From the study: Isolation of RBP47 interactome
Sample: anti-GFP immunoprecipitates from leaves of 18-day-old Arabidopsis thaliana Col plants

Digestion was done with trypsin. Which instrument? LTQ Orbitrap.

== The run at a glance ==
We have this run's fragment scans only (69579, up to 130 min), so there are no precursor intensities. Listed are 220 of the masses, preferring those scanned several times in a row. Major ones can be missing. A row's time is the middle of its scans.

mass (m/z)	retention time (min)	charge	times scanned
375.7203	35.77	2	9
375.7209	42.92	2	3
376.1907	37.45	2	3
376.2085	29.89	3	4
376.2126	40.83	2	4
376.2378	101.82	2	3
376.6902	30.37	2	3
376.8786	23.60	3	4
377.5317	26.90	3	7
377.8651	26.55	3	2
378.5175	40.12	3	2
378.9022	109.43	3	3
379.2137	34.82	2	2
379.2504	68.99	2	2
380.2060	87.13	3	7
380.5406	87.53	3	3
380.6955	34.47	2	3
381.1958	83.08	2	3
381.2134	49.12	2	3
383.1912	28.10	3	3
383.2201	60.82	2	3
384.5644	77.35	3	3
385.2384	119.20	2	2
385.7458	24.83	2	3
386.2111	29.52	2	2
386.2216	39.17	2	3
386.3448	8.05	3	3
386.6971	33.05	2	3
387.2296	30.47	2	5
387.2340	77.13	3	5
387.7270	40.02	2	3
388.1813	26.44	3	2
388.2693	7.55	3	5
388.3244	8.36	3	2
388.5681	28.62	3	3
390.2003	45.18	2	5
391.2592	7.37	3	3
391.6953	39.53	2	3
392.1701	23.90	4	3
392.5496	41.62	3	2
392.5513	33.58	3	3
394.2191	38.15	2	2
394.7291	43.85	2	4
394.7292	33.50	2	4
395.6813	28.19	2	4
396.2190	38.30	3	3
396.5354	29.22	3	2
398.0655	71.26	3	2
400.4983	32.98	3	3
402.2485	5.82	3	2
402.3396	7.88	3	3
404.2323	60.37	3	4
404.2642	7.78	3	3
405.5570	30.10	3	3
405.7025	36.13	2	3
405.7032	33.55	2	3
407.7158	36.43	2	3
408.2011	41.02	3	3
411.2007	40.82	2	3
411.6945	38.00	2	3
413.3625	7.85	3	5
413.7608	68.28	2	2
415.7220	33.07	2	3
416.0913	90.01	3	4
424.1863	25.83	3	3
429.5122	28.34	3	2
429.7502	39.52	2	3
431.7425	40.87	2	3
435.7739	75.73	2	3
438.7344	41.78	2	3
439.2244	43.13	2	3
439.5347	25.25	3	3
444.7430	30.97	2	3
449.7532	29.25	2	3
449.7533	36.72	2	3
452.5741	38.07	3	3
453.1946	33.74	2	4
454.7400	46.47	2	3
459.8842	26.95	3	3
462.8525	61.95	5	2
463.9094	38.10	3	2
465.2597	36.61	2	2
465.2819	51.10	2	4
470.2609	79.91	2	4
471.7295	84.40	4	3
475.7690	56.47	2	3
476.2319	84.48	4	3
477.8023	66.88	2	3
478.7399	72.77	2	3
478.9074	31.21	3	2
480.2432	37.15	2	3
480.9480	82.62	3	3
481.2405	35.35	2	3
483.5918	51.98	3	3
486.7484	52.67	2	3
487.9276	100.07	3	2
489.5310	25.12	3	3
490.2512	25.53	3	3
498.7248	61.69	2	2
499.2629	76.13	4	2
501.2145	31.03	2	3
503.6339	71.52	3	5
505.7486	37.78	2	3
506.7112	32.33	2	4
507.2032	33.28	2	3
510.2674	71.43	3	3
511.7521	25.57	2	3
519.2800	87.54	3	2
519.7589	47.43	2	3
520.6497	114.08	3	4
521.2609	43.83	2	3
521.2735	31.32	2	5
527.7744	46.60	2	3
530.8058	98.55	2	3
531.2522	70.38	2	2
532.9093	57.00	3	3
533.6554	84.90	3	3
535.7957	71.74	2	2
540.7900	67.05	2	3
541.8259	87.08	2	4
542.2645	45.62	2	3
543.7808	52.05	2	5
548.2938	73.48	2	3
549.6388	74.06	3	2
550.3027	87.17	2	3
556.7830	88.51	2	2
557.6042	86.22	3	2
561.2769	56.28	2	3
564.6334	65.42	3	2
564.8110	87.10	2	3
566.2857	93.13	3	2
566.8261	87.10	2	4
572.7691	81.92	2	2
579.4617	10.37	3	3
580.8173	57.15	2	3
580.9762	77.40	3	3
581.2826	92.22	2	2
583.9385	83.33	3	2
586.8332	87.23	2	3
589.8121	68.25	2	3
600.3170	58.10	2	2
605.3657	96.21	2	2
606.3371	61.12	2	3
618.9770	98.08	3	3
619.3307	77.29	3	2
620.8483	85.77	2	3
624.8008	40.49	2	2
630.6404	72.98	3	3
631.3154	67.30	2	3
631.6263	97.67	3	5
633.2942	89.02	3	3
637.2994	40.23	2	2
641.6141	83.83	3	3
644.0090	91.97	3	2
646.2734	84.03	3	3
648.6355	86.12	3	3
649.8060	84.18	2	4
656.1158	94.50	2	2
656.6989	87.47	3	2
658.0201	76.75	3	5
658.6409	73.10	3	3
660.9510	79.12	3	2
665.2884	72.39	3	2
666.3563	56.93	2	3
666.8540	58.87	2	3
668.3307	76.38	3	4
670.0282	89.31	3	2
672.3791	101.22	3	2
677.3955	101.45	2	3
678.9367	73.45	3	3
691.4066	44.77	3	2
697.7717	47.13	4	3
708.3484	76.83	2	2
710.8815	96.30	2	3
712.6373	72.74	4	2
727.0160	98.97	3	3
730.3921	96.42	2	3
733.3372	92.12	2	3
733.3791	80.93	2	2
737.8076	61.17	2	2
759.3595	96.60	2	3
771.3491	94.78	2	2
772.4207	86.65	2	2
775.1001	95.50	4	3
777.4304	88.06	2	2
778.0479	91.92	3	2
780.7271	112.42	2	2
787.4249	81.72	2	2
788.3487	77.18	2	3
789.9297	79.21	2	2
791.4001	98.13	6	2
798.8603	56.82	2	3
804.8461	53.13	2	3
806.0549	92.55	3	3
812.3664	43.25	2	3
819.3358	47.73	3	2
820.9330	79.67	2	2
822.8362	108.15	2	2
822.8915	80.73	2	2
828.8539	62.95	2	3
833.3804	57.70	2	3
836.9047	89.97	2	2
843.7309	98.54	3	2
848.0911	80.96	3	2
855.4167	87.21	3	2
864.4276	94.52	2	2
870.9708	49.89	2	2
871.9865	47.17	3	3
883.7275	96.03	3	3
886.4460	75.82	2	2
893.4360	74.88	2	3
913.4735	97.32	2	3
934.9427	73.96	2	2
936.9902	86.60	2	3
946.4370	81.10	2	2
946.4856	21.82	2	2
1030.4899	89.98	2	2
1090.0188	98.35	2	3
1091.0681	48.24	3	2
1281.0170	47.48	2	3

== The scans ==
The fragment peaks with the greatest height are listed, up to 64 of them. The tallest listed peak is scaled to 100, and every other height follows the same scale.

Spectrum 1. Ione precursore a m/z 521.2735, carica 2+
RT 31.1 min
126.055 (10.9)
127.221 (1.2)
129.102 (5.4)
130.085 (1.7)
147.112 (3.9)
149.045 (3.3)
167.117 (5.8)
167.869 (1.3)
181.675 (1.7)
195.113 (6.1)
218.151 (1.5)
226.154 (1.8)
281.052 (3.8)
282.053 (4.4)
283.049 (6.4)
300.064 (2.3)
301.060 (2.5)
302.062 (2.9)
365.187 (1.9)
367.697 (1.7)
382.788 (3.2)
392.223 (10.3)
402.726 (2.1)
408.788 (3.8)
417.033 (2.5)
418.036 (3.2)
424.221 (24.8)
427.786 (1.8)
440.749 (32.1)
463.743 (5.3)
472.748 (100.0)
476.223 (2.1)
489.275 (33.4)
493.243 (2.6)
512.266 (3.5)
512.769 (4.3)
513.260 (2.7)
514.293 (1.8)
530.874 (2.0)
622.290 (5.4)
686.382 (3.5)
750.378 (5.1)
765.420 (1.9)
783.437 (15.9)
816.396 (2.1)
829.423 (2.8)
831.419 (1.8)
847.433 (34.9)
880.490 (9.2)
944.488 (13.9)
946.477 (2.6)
Ion assignments: {"147.112": "y1", "218.151": "y2", "365.187": "y3", "493.243": "y4", "622.290": "y5", "750.378": "y6", "847.433": "y7", "424.221": "y7++", "944.488": "y8", "472.748": "y8++", "195.113": "b2", "129.102": "y1-H2O", "130.085": "y1-NH3", "476.223": "y4-NH3", "686.382": "y6-CH4SO", "783.437": "y7-CH4SO", "829.423": "y7-H2O", "392.223": "y7-CH4SO++", "880.490": "y8-CH4SO", "440.749": "y8-CH4SO++", "463.743": "y8-H2O++", "167.117": "a2", "489.275": "p-CH4SO++", "512.266": "p-H2O++", "512.769": "p-NH3++", "226.154": "internal PK"}
Peptide candidates: {"PPPKEQM(ox)AK": "99%"}

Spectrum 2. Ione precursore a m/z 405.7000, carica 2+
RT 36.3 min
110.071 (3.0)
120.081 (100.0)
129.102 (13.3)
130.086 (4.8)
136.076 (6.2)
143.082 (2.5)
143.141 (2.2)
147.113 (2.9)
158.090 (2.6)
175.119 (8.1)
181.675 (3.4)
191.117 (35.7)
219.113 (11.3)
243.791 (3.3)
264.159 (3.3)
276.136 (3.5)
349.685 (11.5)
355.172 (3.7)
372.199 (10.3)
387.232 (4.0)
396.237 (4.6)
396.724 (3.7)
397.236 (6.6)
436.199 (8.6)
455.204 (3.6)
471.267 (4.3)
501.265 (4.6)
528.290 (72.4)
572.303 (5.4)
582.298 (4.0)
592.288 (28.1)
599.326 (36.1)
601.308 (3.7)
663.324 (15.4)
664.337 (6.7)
Ion assignments: {"175.119": "y1", "436.199": "y3", "592.288": "y5", "663.324": "y6", "219.113": "b2", "276.136": "b3", "158.090": "y1-NH3", "372.199": "y3-CH4SO", "471.267": "y4-CH4SO", "528.290": "y5-CH4SO", "599.326": "y6-CH4SO", "191.117": "a2", "120.081": "F immonium"}
Peptide candidates: {"FAGVNM(ox)R": "98%"}
From: Small ribosomal subunit protein uS9z (RPS16A, Q9SK22) (or a close relative)

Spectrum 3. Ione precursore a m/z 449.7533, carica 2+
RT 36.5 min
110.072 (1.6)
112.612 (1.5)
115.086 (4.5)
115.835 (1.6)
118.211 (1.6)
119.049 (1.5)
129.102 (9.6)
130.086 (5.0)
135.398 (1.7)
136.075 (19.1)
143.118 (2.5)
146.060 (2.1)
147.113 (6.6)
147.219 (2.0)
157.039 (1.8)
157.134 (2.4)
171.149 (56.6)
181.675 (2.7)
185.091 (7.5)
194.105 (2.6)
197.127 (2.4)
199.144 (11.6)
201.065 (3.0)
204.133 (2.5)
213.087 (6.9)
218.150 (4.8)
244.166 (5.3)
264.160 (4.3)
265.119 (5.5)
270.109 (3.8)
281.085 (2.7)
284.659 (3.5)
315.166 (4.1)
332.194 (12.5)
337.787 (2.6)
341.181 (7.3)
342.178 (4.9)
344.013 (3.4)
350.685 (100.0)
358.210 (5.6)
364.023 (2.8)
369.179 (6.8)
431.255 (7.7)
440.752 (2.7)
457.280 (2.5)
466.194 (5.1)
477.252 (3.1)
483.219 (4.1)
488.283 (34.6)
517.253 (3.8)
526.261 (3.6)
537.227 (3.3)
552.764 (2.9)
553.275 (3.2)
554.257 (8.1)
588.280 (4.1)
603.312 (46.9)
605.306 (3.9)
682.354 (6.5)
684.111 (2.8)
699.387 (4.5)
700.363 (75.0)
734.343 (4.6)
Ion assignments: {"147.113": "y1", "218.150": "y2", "332.194": "y3", "488.283": "y5", "603.312": "y6", "700.363": "y7", "350.685": "y7++", "199.144": "b2", "129.102": "y1-H2O", "130.086": "y1-NH3", "315.166": "y3-NH3", "682.354": "y7-H2O", "171.149": "a2", "440.752": "p-H2O++", "185.091": "internal PD-CO", "197.127": "internal VP", "213.087": "internal PD", "270.109": "internal PDG", "342.178": "internal GVNA", "369.179": "internal VPDG", "483.219": "internal PDGVN", "554.257": "internal PDGVNA"}
Peptide candidates: {"VVPDGVNAK": "99%"}
From: Large ribosomal subunit protein uL16z (RPL10A, Q93VT9)

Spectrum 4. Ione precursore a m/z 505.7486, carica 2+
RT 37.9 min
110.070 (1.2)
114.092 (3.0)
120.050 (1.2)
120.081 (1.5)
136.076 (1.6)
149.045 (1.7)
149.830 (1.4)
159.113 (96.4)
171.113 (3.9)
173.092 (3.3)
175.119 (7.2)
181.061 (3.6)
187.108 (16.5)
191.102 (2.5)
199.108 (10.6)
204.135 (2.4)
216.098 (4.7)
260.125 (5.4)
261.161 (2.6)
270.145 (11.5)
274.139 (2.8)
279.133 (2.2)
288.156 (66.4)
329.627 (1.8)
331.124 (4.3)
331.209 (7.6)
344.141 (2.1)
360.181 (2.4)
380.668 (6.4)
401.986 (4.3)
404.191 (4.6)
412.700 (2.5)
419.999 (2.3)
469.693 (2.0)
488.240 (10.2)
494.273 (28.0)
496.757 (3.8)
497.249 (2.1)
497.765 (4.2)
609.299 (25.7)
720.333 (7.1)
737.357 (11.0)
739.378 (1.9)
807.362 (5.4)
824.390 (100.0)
Ion assignments: {"175.119": "y1", "331.209": "y3", "494.273": "y4", "609.299": "y5", "737.357": "y6", "824.390": "y7", "412.700": "y7++", "187.108": "b2", "274.139": "b3", "720.333": "y6-NH3", "360.181": "y6-H2O++", "807.362": "y7-NH3", "159.113": "a2", "216.098": "internal SQ", "331.124": "internal SQD", "136.076": "Y immonium"}
Peptide candidates: {"SVSQDYGVR": "99%"}
From: Protein disulfide-isomerase like 2-2 (PDIL2-2, Q9MAU6)

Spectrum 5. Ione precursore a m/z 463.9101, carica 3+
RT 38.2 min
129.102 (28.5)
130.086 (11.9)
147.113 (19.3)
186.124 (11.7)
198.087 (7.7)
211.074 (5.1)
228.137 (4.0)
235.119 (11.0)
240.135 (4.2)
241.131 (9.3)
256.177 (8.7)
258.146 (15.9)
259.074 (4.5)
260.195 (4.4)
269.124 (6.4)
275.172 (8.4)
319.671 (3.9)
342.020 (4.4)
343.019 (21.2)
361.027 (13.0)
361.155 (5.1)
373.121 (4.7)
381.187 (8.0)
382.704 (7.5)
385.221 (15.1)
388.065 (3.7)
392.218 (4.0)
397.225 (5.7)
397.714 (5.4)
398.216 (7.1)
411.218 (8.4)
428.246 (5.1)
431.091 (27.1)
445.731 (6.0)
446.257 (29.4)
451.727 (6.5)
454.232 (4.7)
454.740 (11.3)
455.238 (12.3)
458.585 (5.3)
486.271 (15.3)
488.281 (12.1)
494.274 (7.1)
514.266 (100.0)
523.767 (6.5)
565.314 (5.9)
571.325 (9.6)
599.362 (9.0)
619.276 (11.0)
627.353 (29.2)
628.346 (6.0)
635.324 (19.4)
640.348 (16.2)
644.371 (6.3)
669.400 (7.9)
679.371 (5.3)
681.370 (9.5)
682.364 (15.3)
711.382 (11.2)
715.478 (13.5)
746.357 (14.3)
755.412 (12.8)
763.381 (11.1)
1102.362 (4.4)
Ion assignments: {"147.113": "y1", "275.172": "y2", "488.281": "y4", "635.324": "y5", "763.381": "y6", "256.177": "b2", "385.221": "b3", "514.266": "b4", "627.353": "b5", "755.412": "b6", "451.727": "b7++", "129.102": "y1-H2O", "130.086": "y1-NH3", "258.146": "y2-NH3", "571.325": "y5-CH4SO", "746.357": "y6-NH3", "486.271": "a4", "361.155": "internal M(ox)NV"}
Peptide candidates: {"RVEELQM(ox)NVQK": "99%"}
From: Small ribosomal subunit protein uS3c (rps3, P56798)

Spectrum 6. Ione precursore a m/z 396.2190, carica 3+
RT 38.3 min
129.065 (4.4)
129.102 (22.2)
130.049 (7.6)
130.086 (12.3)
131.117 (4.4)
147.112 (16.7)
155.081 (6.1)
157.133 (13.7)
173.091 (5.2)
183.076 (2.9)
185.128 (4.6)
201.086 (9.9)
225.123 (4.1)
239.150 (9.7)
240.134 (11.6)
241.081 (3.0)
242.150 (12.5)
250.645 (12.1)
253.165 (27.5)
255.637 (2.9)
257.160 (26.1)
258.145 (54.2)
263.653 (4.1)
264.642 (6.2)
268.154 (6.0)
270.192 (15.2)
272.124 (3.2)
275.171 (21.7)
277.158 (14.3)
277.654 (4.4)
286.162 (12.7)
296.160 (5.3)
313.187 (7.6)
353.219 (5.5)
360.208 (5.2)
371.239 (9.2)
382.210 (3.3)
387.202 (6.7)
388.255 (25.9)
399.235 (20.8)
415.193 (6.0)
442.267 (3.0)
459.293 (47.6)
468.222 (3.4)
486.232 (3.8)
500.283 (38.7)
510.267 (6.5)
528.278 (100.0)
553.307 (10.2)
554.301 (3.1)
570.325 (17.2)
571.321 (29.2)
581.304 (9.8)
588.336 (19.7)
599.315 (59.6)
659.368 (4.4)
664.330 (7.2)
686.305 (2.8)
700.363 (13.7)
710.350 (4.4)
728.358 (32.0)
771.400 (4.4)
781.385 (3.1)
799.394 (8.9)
Ion assignments: {"147.112": "y1", "275.171": "y2", "388.255": "y3", "459.293": "y4", "588.336": "y5", "659.368": "y6", "270.192": "b2", "399.235": "b3", "528.278": "b4", "264.642": "b4++", "599.315": "b5", "728.358": "b6", "799.394": "b7", "129.102": "y1-H2O", "130.086": "y1-NH3", "257.160": "y2-H2O", "258.145": "y2-NH3", "442.267": "y4-NH3", "570.325": "y5-H2O", "253.165": "b2-NH3", "382.210": "b3-NH3", "510.267": "b4-H2O", "255.637": "b4-H2O++", "581.304": "b5-H2O", "710.350": "b6-H2O", "781.385": "b7-H2O", "371.239": "a3", "500.283": "a4", "571.321": "a5", "700.363": "a6", "771.400": "a7", "157.133": "internal AL-CO", "173.091": "internal EA-CO", "183.076": "internal EA-H2O", "185.128": "internal AL", "201.086": "internal EA", "242.150": "internal LQ", "272.124": "internal AEA", "313.187": "internal ALQ", "415.193": "internal REE", "486.232": "internal REEA"}
Peptide candidates: {"LREEAEALQK": "99%"}
From: ABC transporter F family member 4 (ABCF4, Q9M1H3)

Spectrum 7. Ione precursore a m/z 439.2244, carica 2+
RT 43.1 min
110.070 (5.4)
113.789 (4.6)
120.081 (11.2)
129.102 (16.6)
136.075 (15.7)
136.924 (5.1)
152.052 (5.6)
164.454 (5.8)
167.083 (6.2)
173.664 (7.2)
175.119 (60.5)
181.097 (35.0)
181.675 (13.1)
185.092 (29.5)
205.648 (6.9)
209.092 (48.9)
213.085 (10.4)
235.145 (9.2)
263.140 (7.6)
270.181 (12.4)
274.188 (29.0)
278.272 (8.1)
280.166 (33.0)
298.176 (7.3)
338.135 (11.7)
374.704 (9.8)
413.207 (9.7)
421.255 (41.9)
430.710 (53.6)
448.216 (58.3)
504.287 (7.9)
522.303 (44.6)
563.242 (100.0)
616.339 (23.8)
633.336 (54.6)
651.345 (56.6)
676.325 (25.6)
Ion assignments: {"175.119": "y1", "274.188": "y2", "421.255": "y3", "522.303": "y4", "651.345": "y5", "374.704": "y6++", "504.287": "y4-H2O", "633.336": "y5-H2O", "209.092": "b2-H2O", "338.135": "b3-H2O", "430.710": "p-NH3++", "120.081": "F immonium"}
Peptide candidates: {"EPETFVR": "99%"}
From: E3 ubiquitin-protein ligase UPL2 (UPL2, Q8H0T4) (or a close relative)

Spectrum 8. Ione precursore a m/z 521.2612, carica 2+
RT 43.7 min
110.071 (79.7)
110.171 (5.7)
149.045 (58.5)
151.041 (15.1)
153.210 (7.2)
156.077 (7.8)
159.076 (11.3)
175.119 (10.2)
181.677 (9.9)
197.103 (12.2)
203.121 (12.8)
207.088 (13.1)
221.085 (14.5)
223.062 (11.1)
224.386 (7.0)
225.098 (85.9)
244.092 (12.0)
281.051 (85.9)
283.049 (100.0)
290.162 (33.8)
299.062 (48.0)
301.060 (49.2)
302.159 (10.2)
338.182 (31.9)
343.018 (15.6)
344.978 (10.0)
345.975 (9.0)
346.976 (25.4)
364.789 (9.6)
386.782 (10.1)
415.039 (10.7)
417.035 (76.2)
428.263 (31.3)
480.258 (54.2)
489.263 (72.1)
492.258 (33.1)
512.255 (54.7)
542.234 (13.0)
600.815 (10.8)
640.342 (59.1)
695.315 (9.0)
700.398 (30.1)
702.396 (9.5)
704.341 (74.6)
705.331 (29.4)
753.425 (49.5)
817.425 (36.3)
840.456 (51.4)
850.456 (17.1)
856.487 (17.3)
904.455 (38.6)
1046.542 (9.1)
Ion assignments: {"175.119": "y1", "492.258": "y4", "704.341": "y6", "817.425": "y7", "904.455": "y8", "225.098": "b2", "338.182": "b3", "428.263": "y4-CH4SO", "640.342": "y6-CH4SO", "753.425": "y7-CH4SO", "840.456": "y8-CH4SO", "207.088": "b2-H2O", "197.103": "a2", "489.263": "p-CH4SO++", "512.255": "p-H2O++", "110.071": "H immonium"}
Peptide candidates: {"HSLPDGLM(ox)R": "99%"}
From: Adenosylhomocysteinase 1 (SAHH1, O23255) (or a close relative)

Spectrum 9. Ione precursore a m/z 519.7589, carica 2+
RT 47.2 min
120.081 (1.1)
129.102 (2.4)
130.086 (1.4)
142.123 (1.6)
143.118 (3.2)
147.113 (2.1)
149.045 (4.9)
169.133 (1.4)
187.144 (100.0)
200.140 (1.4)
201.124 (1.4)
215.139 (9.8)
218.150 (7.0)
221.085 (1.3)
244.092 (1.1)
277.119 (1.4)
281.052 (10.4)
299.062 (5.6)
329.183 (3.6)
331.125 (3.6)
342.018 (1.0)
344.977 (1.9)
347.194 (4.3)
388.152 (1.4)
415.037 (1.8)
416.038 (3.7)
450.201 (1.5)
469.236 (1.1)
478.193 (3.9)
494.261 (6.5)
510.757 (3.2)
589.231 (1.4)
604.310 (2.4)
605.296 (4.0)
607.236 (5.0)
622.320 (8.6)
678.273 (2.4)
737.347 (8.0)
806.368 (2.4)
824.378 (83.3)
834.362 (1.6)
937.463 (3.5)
Ion assignments: {"147.113": "y1", "218.150": "y2", "347.194": "y3", "494.261": "y4", "622.320": "y5", "737.347": "y6", "824.378": "y7", "937.463": "y8", "469.236": "y8++", "215.139": "b2", "129.102": "y1-H2O", "130.086": "y1-NH3", "200.140": "y2-H2O", "201.124": "y2-NH3", "329.183": "y3-H2O", "604.310": "y5-H2O", "605.296": "y5-NH3", "806.368": "y7-H2O", "187.144": "a2", "510.757": "p-H2O++", "244.092": "internal DQ", "277.119": "internal FE", "331.125": "internal SDQ", "478.193": "internal SDQF", "120.081": "F immonium"}
Peptide candidates: {"TLSDQFEAK": "99%"}
From: Large ribosomal subunit protein eL19x (RPL19A, Q9SRX2) (or a close relative)

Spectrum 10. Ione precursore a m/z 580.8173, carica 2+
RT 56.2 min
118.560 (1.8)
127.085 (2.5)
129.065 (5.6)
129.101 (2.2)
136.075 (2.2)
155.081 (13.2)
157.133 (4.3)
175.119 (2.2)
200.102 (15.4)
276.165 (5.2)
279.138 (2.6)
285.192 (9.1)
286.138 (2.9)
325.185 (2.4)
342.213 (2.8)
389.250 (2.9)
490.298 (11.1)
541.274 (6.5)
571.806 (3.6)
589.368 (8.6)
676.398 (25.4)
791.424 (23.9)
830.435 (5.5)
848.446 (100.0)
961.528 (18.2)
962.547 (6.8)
Ion assignments: {"175.119": "y1", "276.165": "y2", "389.250": "y3", "490.298": "y4", "589.368": "y5", "676.398": "y6", "791.424": "y7", "848.446": "y8", "961.528": "y9", "129.065": "b2", "200.102": "b3", "830.435": "y8-H2O", "571.806": "p-H2O++", "286.138": "internal LGD"}
Peptide candidates: {"AGALGDSVTITR": "99%"}
From: Large ribosomal subunit protein eL22z (RPL22B, Q9M9W1)

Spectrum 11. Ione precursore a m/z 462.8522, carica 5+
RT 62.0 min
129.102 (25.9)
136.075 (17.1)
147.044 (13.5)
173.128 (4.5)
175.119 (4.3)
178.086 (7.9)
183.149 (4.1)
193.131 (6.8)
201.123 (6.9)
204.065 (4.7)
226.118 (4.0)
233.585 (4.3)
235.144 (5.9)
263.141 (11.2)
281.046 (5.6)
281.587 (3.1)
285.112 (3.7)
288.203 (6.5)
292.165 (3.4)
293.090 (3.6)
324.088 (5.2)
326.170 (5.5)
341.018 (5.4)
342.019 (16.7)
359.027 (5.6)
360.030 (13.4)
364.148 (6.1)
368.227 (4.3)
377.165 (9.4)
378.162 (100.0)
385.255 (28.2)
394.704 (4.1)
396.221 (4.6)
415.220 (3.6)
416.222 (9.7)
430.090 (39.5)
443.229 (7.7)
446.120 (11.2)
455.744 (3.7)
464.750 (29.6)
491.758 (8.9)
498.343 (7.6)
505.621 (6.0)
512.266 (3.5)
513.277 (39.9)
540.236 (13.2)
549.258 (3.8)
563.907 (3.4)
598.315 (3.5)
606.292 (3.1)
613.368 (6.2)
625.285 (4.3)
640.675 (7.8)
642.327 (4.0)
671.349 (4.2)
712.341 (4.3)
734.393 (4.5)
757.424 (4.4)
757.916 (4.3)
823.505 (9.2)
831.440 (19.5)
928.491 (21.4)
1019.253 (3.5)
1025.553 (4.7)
Ion assignments: {"175.119": "y1", "288.203": "y2", "385.255": "y3", "193.131": "y3++", "498.343": "y4", "613.368": "y5", "823.505": "y7", "757.424": "y13++", "640.675": "y17+++", "263.141": "b2", "368.227": "y3-NH3", "642.327": "b6-H2O", "235.144": "a2", "136.075": "Y immonium"}
Peptide candidates: {"VYKGPDHPHEAQKPLDLPIR": "90%"}
From: Large ribosomal subunit protein uL13c (RPL13, Q9SYL9)

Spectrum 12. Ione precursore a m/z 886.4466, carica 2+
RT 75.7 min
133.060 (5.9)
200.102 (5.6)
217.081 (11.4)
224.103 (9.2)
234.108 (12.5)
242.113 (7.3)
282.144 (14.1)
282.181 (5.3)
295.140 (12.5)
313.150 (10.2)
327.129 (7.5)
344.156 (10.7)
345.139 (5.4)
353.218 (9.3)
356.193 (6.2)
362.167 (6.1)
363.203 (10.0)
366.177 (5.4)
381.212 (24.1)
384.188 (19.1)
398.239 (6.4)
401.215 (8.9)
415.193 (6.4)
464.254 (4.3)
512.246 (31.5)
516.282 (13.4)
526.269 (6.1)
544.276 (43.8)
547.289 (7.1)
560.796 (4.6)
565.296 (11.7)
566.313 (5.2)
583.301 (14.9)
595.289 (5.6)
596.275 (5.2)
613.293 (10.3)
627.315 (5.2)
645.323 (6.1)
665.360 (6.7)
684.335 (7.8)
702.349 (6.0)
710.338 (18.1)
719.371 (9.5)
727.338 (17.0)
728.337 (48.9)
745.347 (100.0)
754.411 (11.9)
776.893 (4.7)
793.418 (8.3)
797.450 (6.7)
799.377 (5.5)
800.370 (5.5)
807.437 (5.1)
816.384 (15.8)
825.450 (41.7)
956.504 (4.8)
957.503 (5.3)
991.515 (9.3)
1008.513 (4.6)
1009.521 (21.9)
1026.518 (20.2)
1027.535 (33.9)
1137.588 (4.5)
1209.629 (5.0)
Ion assignments: {"133.060": "y1", "234.108": "y2", "362.167": "y3", "745.347": "y8", "816.384": "y9", "1026.518": "y11", "583.301": "b6", "956.504": "b9", "1027.535": "b10", "217.081": "y2-NH3", "344.156": "y3-H2O", "345.139": "y3-NH3", "415.193": "y4-H2O", "727.338": "y8-H2O", "1008.513": "y11-H2O", "282.144": "b3-H2O", "565.296": "b6-H2O", "1009.521": "b10-H2O", "224.103": "internal PGS-H2O", "242.113": "internal PGS", "282.181": "internal PLA", "313.150": "internal APGS", "381.212": "internal PPSV", "384.188": "internal PGSAA", "512.246": "internal PGSAAQ", "544.276": "internal PPSVY", "957.503": "b9 iso1"}
Peptide candidates: {"TTPPSVYPLAPGSAAQTN": "90%"}

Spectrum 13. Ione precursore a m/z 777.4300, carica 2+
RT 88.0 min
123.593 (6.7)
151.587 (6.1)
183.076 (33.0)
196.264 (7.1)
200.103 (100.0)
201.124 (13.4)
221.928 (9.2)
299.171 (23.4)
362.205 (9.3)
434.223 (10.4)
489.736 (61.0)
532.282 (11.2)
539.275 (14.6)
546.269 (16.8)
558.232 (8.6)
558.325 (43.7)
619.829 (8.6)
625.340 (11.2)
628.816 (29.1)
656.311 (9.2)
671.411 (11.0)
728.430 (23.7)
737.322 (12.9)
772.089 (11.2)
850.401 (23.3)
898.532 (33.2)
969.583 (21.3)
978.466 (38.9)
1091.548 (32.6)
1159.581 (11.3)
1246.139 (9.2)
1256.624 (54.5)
Ion assignments: {"362.205": "y4", "558.325": "y6", "671.411": "y7", "728.430": "y8", "898.532": "y10", "969.583": "y11", "201.124": "a2", "200.103": "internal AAG", "299.171": "internal AGLG"}
Peptide candidates: {"DISPTAAGLGLPVTGGK": "90%"}
From: Protein CROWDED NUCLEI 1 (CRWN1, F4HRT5)

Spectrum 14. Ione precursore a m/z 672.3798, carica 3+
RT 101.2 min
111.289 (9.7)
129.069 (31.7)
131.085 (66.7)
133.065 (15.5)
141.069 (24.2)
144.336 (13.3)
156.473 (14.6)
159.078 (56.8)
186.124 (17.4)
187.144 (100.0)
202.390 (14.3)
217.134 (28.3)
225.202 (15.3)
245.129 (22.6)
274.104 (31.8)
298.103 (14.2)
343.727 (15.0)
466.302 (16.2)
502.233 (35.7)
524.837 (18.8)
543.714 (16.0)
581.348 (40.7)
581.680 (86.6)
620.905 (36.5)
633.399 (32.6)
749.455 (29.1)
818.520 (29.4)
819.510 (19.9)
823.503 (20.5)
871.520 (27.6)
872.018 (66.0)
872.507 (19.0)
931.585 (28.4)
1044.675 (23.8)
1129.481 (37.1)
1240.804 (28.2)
Ion assignments: {"187.144": "y3++", "633.399": "y5", "818.520": "y7", "931.585": "y8", "466.302": "y8++", "1044.675": "y9", "1240.804": "y11", "620.905": "y11++", "749.455": "y13++", "871.520": "y15++", "581.348": "y15+++", "159.078": "b2", "274.104": "b3", "502.233": "internal PFEQ"}
Peptide candidates: {"TGDPFEQPVIIGKPYILK": "99%"}
From: DNA-directed RNA polymerase subunit beta (rpoB, P50546)

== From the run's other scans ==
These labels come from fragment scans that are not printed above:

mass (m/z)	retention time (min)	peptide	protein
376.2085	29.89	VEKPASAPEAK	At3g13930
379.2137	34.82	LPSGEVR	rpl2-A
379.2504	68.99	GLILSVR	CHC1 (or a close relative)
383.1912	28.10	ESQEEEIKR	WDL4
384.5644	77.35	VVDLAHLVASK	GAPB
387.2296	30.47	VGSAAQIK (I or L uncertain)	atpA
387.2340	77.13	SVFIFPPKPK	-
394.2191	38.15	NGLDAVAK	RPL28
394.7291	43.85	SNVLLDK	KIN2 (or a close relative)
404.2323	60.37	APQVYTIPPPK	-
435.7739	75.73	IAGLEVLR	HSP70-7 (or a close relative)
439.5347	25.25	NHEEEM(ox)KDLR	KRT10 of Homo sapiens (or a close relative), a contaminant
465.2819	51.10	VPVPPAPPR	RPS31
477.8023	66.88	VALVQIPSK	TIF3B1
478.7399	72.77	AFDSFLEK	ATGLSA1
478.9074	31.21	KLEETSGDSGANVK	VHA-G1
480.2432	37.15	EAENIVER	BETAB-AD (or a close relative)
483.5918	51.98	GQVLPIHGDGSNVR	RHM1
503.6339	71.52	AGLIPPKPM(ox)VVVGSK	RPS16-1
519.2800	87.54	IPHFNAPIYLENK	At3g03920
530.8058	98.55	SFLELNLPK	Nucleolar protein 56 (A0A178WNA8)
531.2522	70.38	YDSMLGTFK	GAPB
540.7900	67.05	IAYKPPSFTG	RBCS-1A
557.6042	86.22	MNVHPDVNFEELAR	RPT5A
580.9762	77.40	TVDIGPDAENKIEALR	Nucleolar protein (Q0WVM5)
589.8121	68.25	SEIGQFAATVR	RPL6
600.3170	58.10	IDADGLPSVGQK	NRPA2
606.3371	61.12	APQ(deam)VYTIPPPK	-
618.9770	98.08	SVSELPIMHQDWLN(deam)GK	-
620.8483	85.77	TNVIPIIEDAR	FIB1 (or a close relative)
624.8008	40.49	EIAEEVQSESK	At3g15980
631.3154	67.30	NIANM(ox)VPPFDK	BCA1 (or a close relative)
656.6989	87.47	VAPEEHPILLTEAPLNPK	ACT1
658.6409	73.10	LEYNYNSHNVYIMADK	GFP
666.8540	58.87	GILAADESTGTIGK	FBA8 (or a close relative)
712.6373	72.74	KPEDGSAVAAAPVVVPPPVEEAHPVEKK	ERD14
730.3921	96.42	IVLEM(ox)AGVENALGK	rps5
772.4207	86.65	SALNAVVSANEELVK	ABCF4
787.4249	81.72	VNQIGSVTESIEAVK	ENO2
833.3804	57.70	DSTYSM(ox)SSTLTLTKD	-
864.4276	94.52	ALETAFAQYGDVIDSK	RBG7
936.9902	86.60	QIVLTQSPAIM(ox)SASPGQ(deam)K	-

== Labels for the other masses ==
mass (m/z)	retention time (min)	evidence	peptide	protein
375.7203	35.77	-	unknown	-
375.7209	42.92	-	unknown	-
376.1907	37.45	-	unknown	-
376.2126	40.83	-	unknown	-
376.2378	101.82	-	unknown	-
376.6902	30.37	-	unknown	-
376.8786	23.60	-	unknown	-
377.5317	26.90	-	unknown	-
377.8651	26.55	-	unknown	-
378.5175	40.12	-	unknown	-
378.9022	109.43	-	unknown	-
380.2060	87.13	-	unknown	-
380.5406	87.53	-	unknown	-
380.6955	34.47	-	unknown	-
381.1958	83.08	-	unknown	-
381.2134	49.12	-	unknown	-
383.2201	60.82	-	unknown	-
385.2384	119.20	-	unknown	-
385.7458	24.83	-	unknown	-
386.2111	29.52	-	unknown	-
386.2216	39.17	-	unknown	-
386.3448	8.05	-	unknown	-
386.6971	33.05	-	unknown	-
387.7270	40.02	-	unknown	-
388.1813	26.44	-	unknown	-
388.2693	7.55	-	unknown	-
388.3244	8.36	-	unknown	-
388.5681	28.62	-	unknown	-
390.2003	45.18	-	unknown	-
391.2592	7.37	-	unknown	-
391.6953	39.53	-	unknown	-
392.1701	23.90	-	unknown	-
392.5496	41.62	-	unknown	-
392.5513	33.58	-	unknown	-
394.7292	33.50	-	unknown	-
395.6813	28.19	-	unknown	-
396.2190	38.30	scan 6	LREEAEALQK	ABCF4
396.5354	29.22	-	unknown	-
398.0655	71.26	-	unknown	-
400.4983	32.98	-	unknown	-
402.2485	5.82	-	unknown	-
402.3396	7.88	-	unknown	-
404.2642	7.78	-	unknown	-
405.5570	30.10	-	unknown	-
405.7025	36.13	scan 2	FAGVNM(ox)R	RPS16A (or a close relative)
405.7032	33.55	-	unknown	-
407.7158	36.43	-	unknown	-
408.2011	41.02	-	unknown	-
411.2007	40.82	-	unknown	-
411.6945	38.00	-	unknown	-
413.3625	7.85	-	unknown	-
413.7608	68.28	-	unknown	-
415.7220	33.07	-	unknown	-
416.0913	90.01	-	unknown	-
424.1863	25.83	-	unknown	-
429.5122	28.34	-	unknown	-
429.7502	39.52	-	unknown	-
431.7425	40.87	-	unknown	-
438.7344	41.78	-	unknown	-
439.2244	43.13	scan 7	EPETFVR	UPL2 (or a close relative)
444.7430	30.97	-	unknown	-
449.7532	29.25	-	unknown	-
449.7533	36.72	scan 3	VVPDGVNAK	RPL10A
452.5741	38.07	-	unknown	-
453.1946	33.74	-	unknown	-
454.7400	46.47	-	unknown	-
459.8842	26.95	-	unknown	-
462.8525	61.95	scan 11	VYKGPDHPHEAQKPLDLPIR	RPL13
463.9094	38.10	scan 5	RVEELQM(ox)NVQK	rps3
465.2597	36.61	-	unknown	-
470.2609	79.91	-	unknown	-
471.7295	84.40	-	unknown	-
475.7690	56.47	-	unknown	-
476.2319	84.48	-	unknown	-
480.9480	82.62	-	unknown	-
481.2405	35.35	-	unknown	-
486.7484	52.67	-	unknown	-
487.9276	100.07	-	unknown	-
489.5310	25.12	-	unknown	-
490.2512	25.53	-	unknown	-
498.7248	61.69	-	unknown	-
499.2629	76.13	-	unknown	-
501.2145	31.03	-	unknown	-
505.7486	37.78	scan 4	SVSQDYGVR	PDIL2-2
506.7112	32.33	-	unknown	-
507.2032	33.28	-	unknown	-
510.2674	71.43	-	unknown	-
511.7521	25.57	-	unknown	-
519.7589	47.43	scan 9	TLSDQFEAK	RPL19A (or a close relative)
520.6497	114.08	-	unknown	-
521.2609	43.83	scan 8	HSLPDGLM(ox)R	SAHH1 (or a close relative)
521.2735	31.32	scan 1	PPPKEQM(ox)AK	-
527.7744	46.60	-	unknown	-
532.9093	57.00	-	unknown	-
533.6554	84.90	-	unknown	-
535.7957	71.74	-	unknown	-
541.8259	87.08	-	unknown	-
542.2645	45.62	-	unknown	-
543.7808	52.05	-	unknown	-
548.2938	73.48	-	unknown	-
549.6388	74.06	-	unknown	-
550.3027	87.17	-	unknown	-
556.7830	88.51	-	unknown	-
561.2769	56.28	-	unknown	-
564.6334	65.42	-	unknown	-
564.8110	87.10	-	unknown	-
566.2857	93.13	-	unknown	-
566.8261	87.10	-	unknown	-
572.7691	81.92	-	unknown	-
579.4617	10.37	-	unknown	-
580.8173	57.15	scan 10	AGALGDSVTITR	RPL22B
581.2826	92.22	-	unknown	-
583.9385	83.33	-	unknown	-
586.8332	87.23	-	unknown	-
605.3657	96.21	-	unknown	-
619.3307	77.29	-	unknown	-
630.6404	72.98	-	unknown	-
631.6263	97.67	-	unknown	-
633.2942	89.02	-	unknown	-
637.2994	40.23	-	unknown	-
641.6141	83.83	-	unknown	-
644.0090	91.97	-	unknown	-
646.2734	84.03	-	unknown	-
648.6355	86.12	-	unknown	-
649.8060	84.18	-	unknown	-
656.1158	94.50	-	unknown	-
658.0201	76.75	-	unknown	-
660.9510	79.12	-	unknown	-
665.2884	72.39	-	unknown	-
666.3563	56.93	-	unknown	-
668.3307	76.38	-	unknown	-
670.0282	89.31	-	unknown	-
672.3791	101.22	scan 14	TGDPFEQPVIIGKPYILK	rpoB
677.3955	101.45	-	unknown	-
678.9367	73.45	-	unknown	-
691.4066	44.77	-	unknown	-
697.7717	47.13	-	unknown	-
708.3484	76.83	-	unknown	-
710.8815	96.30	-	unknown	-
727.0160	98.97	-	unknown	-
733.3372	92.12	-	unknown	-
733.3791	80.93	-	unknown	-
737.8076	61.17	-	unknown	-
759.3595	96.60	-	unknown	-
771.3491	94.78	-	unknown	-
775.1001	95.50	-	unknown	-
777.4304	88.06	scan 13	DISPTAAGLGLPVTGGK	CRWN1
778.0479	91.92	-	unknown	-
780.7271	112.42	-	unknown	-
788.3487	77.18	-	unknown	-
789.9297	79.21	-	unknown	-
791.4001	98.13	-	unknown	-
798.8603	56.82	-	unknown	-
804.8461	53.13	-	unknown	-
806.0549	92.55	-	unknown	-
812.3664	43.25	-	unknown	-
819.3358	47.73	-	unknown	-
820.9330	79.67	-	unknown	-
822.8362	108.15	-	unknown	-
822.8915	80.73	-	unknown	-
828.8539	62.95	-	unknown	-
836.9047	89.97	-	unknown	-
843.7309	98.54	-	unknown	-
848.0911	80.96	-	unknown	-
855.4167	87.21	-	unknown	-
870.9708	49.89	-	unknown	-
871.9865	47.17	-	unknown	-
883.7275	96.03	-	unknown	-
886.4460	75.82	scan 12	TTPPSVYPLAPGSAAQTN	-
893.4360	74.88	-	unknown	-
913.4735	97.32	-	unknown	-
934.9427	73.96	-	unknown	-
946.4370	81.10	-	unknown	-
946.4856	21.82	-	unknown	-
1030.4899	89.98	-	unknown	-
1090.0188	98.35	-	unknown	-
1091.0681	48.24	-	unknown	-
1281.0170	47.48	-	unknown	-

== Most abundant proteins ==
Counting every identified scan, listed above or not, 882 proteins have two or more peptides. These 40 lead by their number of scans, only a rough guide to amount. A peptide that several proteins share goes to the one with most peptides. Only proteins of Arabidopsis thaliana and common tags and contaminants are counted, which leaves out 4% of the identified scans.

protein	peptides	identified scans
Clathrin heavy chain 1 (CHC1, Q0WNJ6)	43	51
ATP synthase subunit alpha, chloroplastic (atpA, P56757)	31	50
Dynamin-2B (DRP2B, Q9LQ55)	35	48
Ribulose bisphosphate carboxylase/oxygenase activase, chloroplastic (RCA, P10896)	25	47
Glyceraldehyde-3-phosphate dehydrogenase GAPA1, chloroplastic (GAPA1, P25856)	26	46
Nucleolar protein 56 (At1g56110, A0A178WNA8)	30	45
Eukaryotic translation initiation factor 5B (AT9943_LOCUS5686, A0A7G2E3E1)	36	41
Heat shock 70 kDa protein BIP1 (BIP1, Q9LKR3)	31	41
ABC transporter F family member 4 (ABCF4, Q9M1H3)	23	39
Large ribosomal subunit protein uL6z/uL6y (RPL9B, P49209)	20	39
Phragmoplastin DRP1A (DRP1A, P42697)	33	38
Probable nucleolar protein 5-2 (NOP5-2, Q9MAB3)	28	38
Tubulin beta-3 chain (TUBB3, Q9ASR0)	23	37
SH3 domain-containing protein 1 (SH3P1, Q9C865)	26	36
Large ribosomal subunit protein uL6c (RPL6, O23049)	20	36
Auxin transport protein BIG (BIG, Q9SRU2)	34	35
ATP synthase subunit beta, chloroplastic (atpB, P19366)	23	35
COP1-interactive protein 1 (CIP1, F4JZY1)	31	32
Protein ILITYHIA (ILA, F4I893)	30	32
Ribulose bisphosphate carboxylase large chain (rbcL, O03042)	20	32
H/ACA ribonucleoprotein complex subunit 4 (CBF5, Q9LD90)	21	31
DEAD-box ATP-dependent RNA helicase 5 (RH5, Q9C551)	20	31
Nucleolar protein (At1g63810, Q0WVM5)	28	30
Heat shock 70 kDa protein 7, chloroplastic (HSP70-7, Q9LTX9)	20	29
Peroxidase 12 (PER12, Q96520)	18	29
Green fluorescent protein (GFP, P42212, Aequorea victoria)	17	29
Coatomer subunit alpha-2 (At2g21390, Q9SJT9)	24	28
Phragmoplastin DRP1E (DRP1E, Q9FNX5)	23	28
Actin-8 (ACT8, Q96293) (or a close relative)	17	28
Elongation factor Tu, chloroplastic (TUFA, P17745)	20	27
Phototropin-1 (PHOT1, O48963)	24	26
Chaperone protein ClpC1, chloroplastic (CLPC1, Q9FI56)	23	26
Heat shock protein 90-3 (HSP90-3, P51818)	20	26
Glyceraldehyde-3-phosphate dehydrogenase GAPC2, cytosolic (GAPC2, Q9FX54) (or a close relative)	19	26
Heat shock 70 kDa protein 1 (HSP70-1, P22953)	17	26
SART-1 family protein DOT2 (DOT2, Q9LFE0)	21	25
Lipoxygenase 2, chloroplastic (LOX2, P38418)	21	25
Proline--tRNA ligase, cytoplasmic (At3g62120, Q9M1R2)	21	25
Large ribosomal subunit protein uL3z (ARP1, P17094)	17	25
PWWP domain-containing protein 3 (PDP3, Q9FNE4)	19	24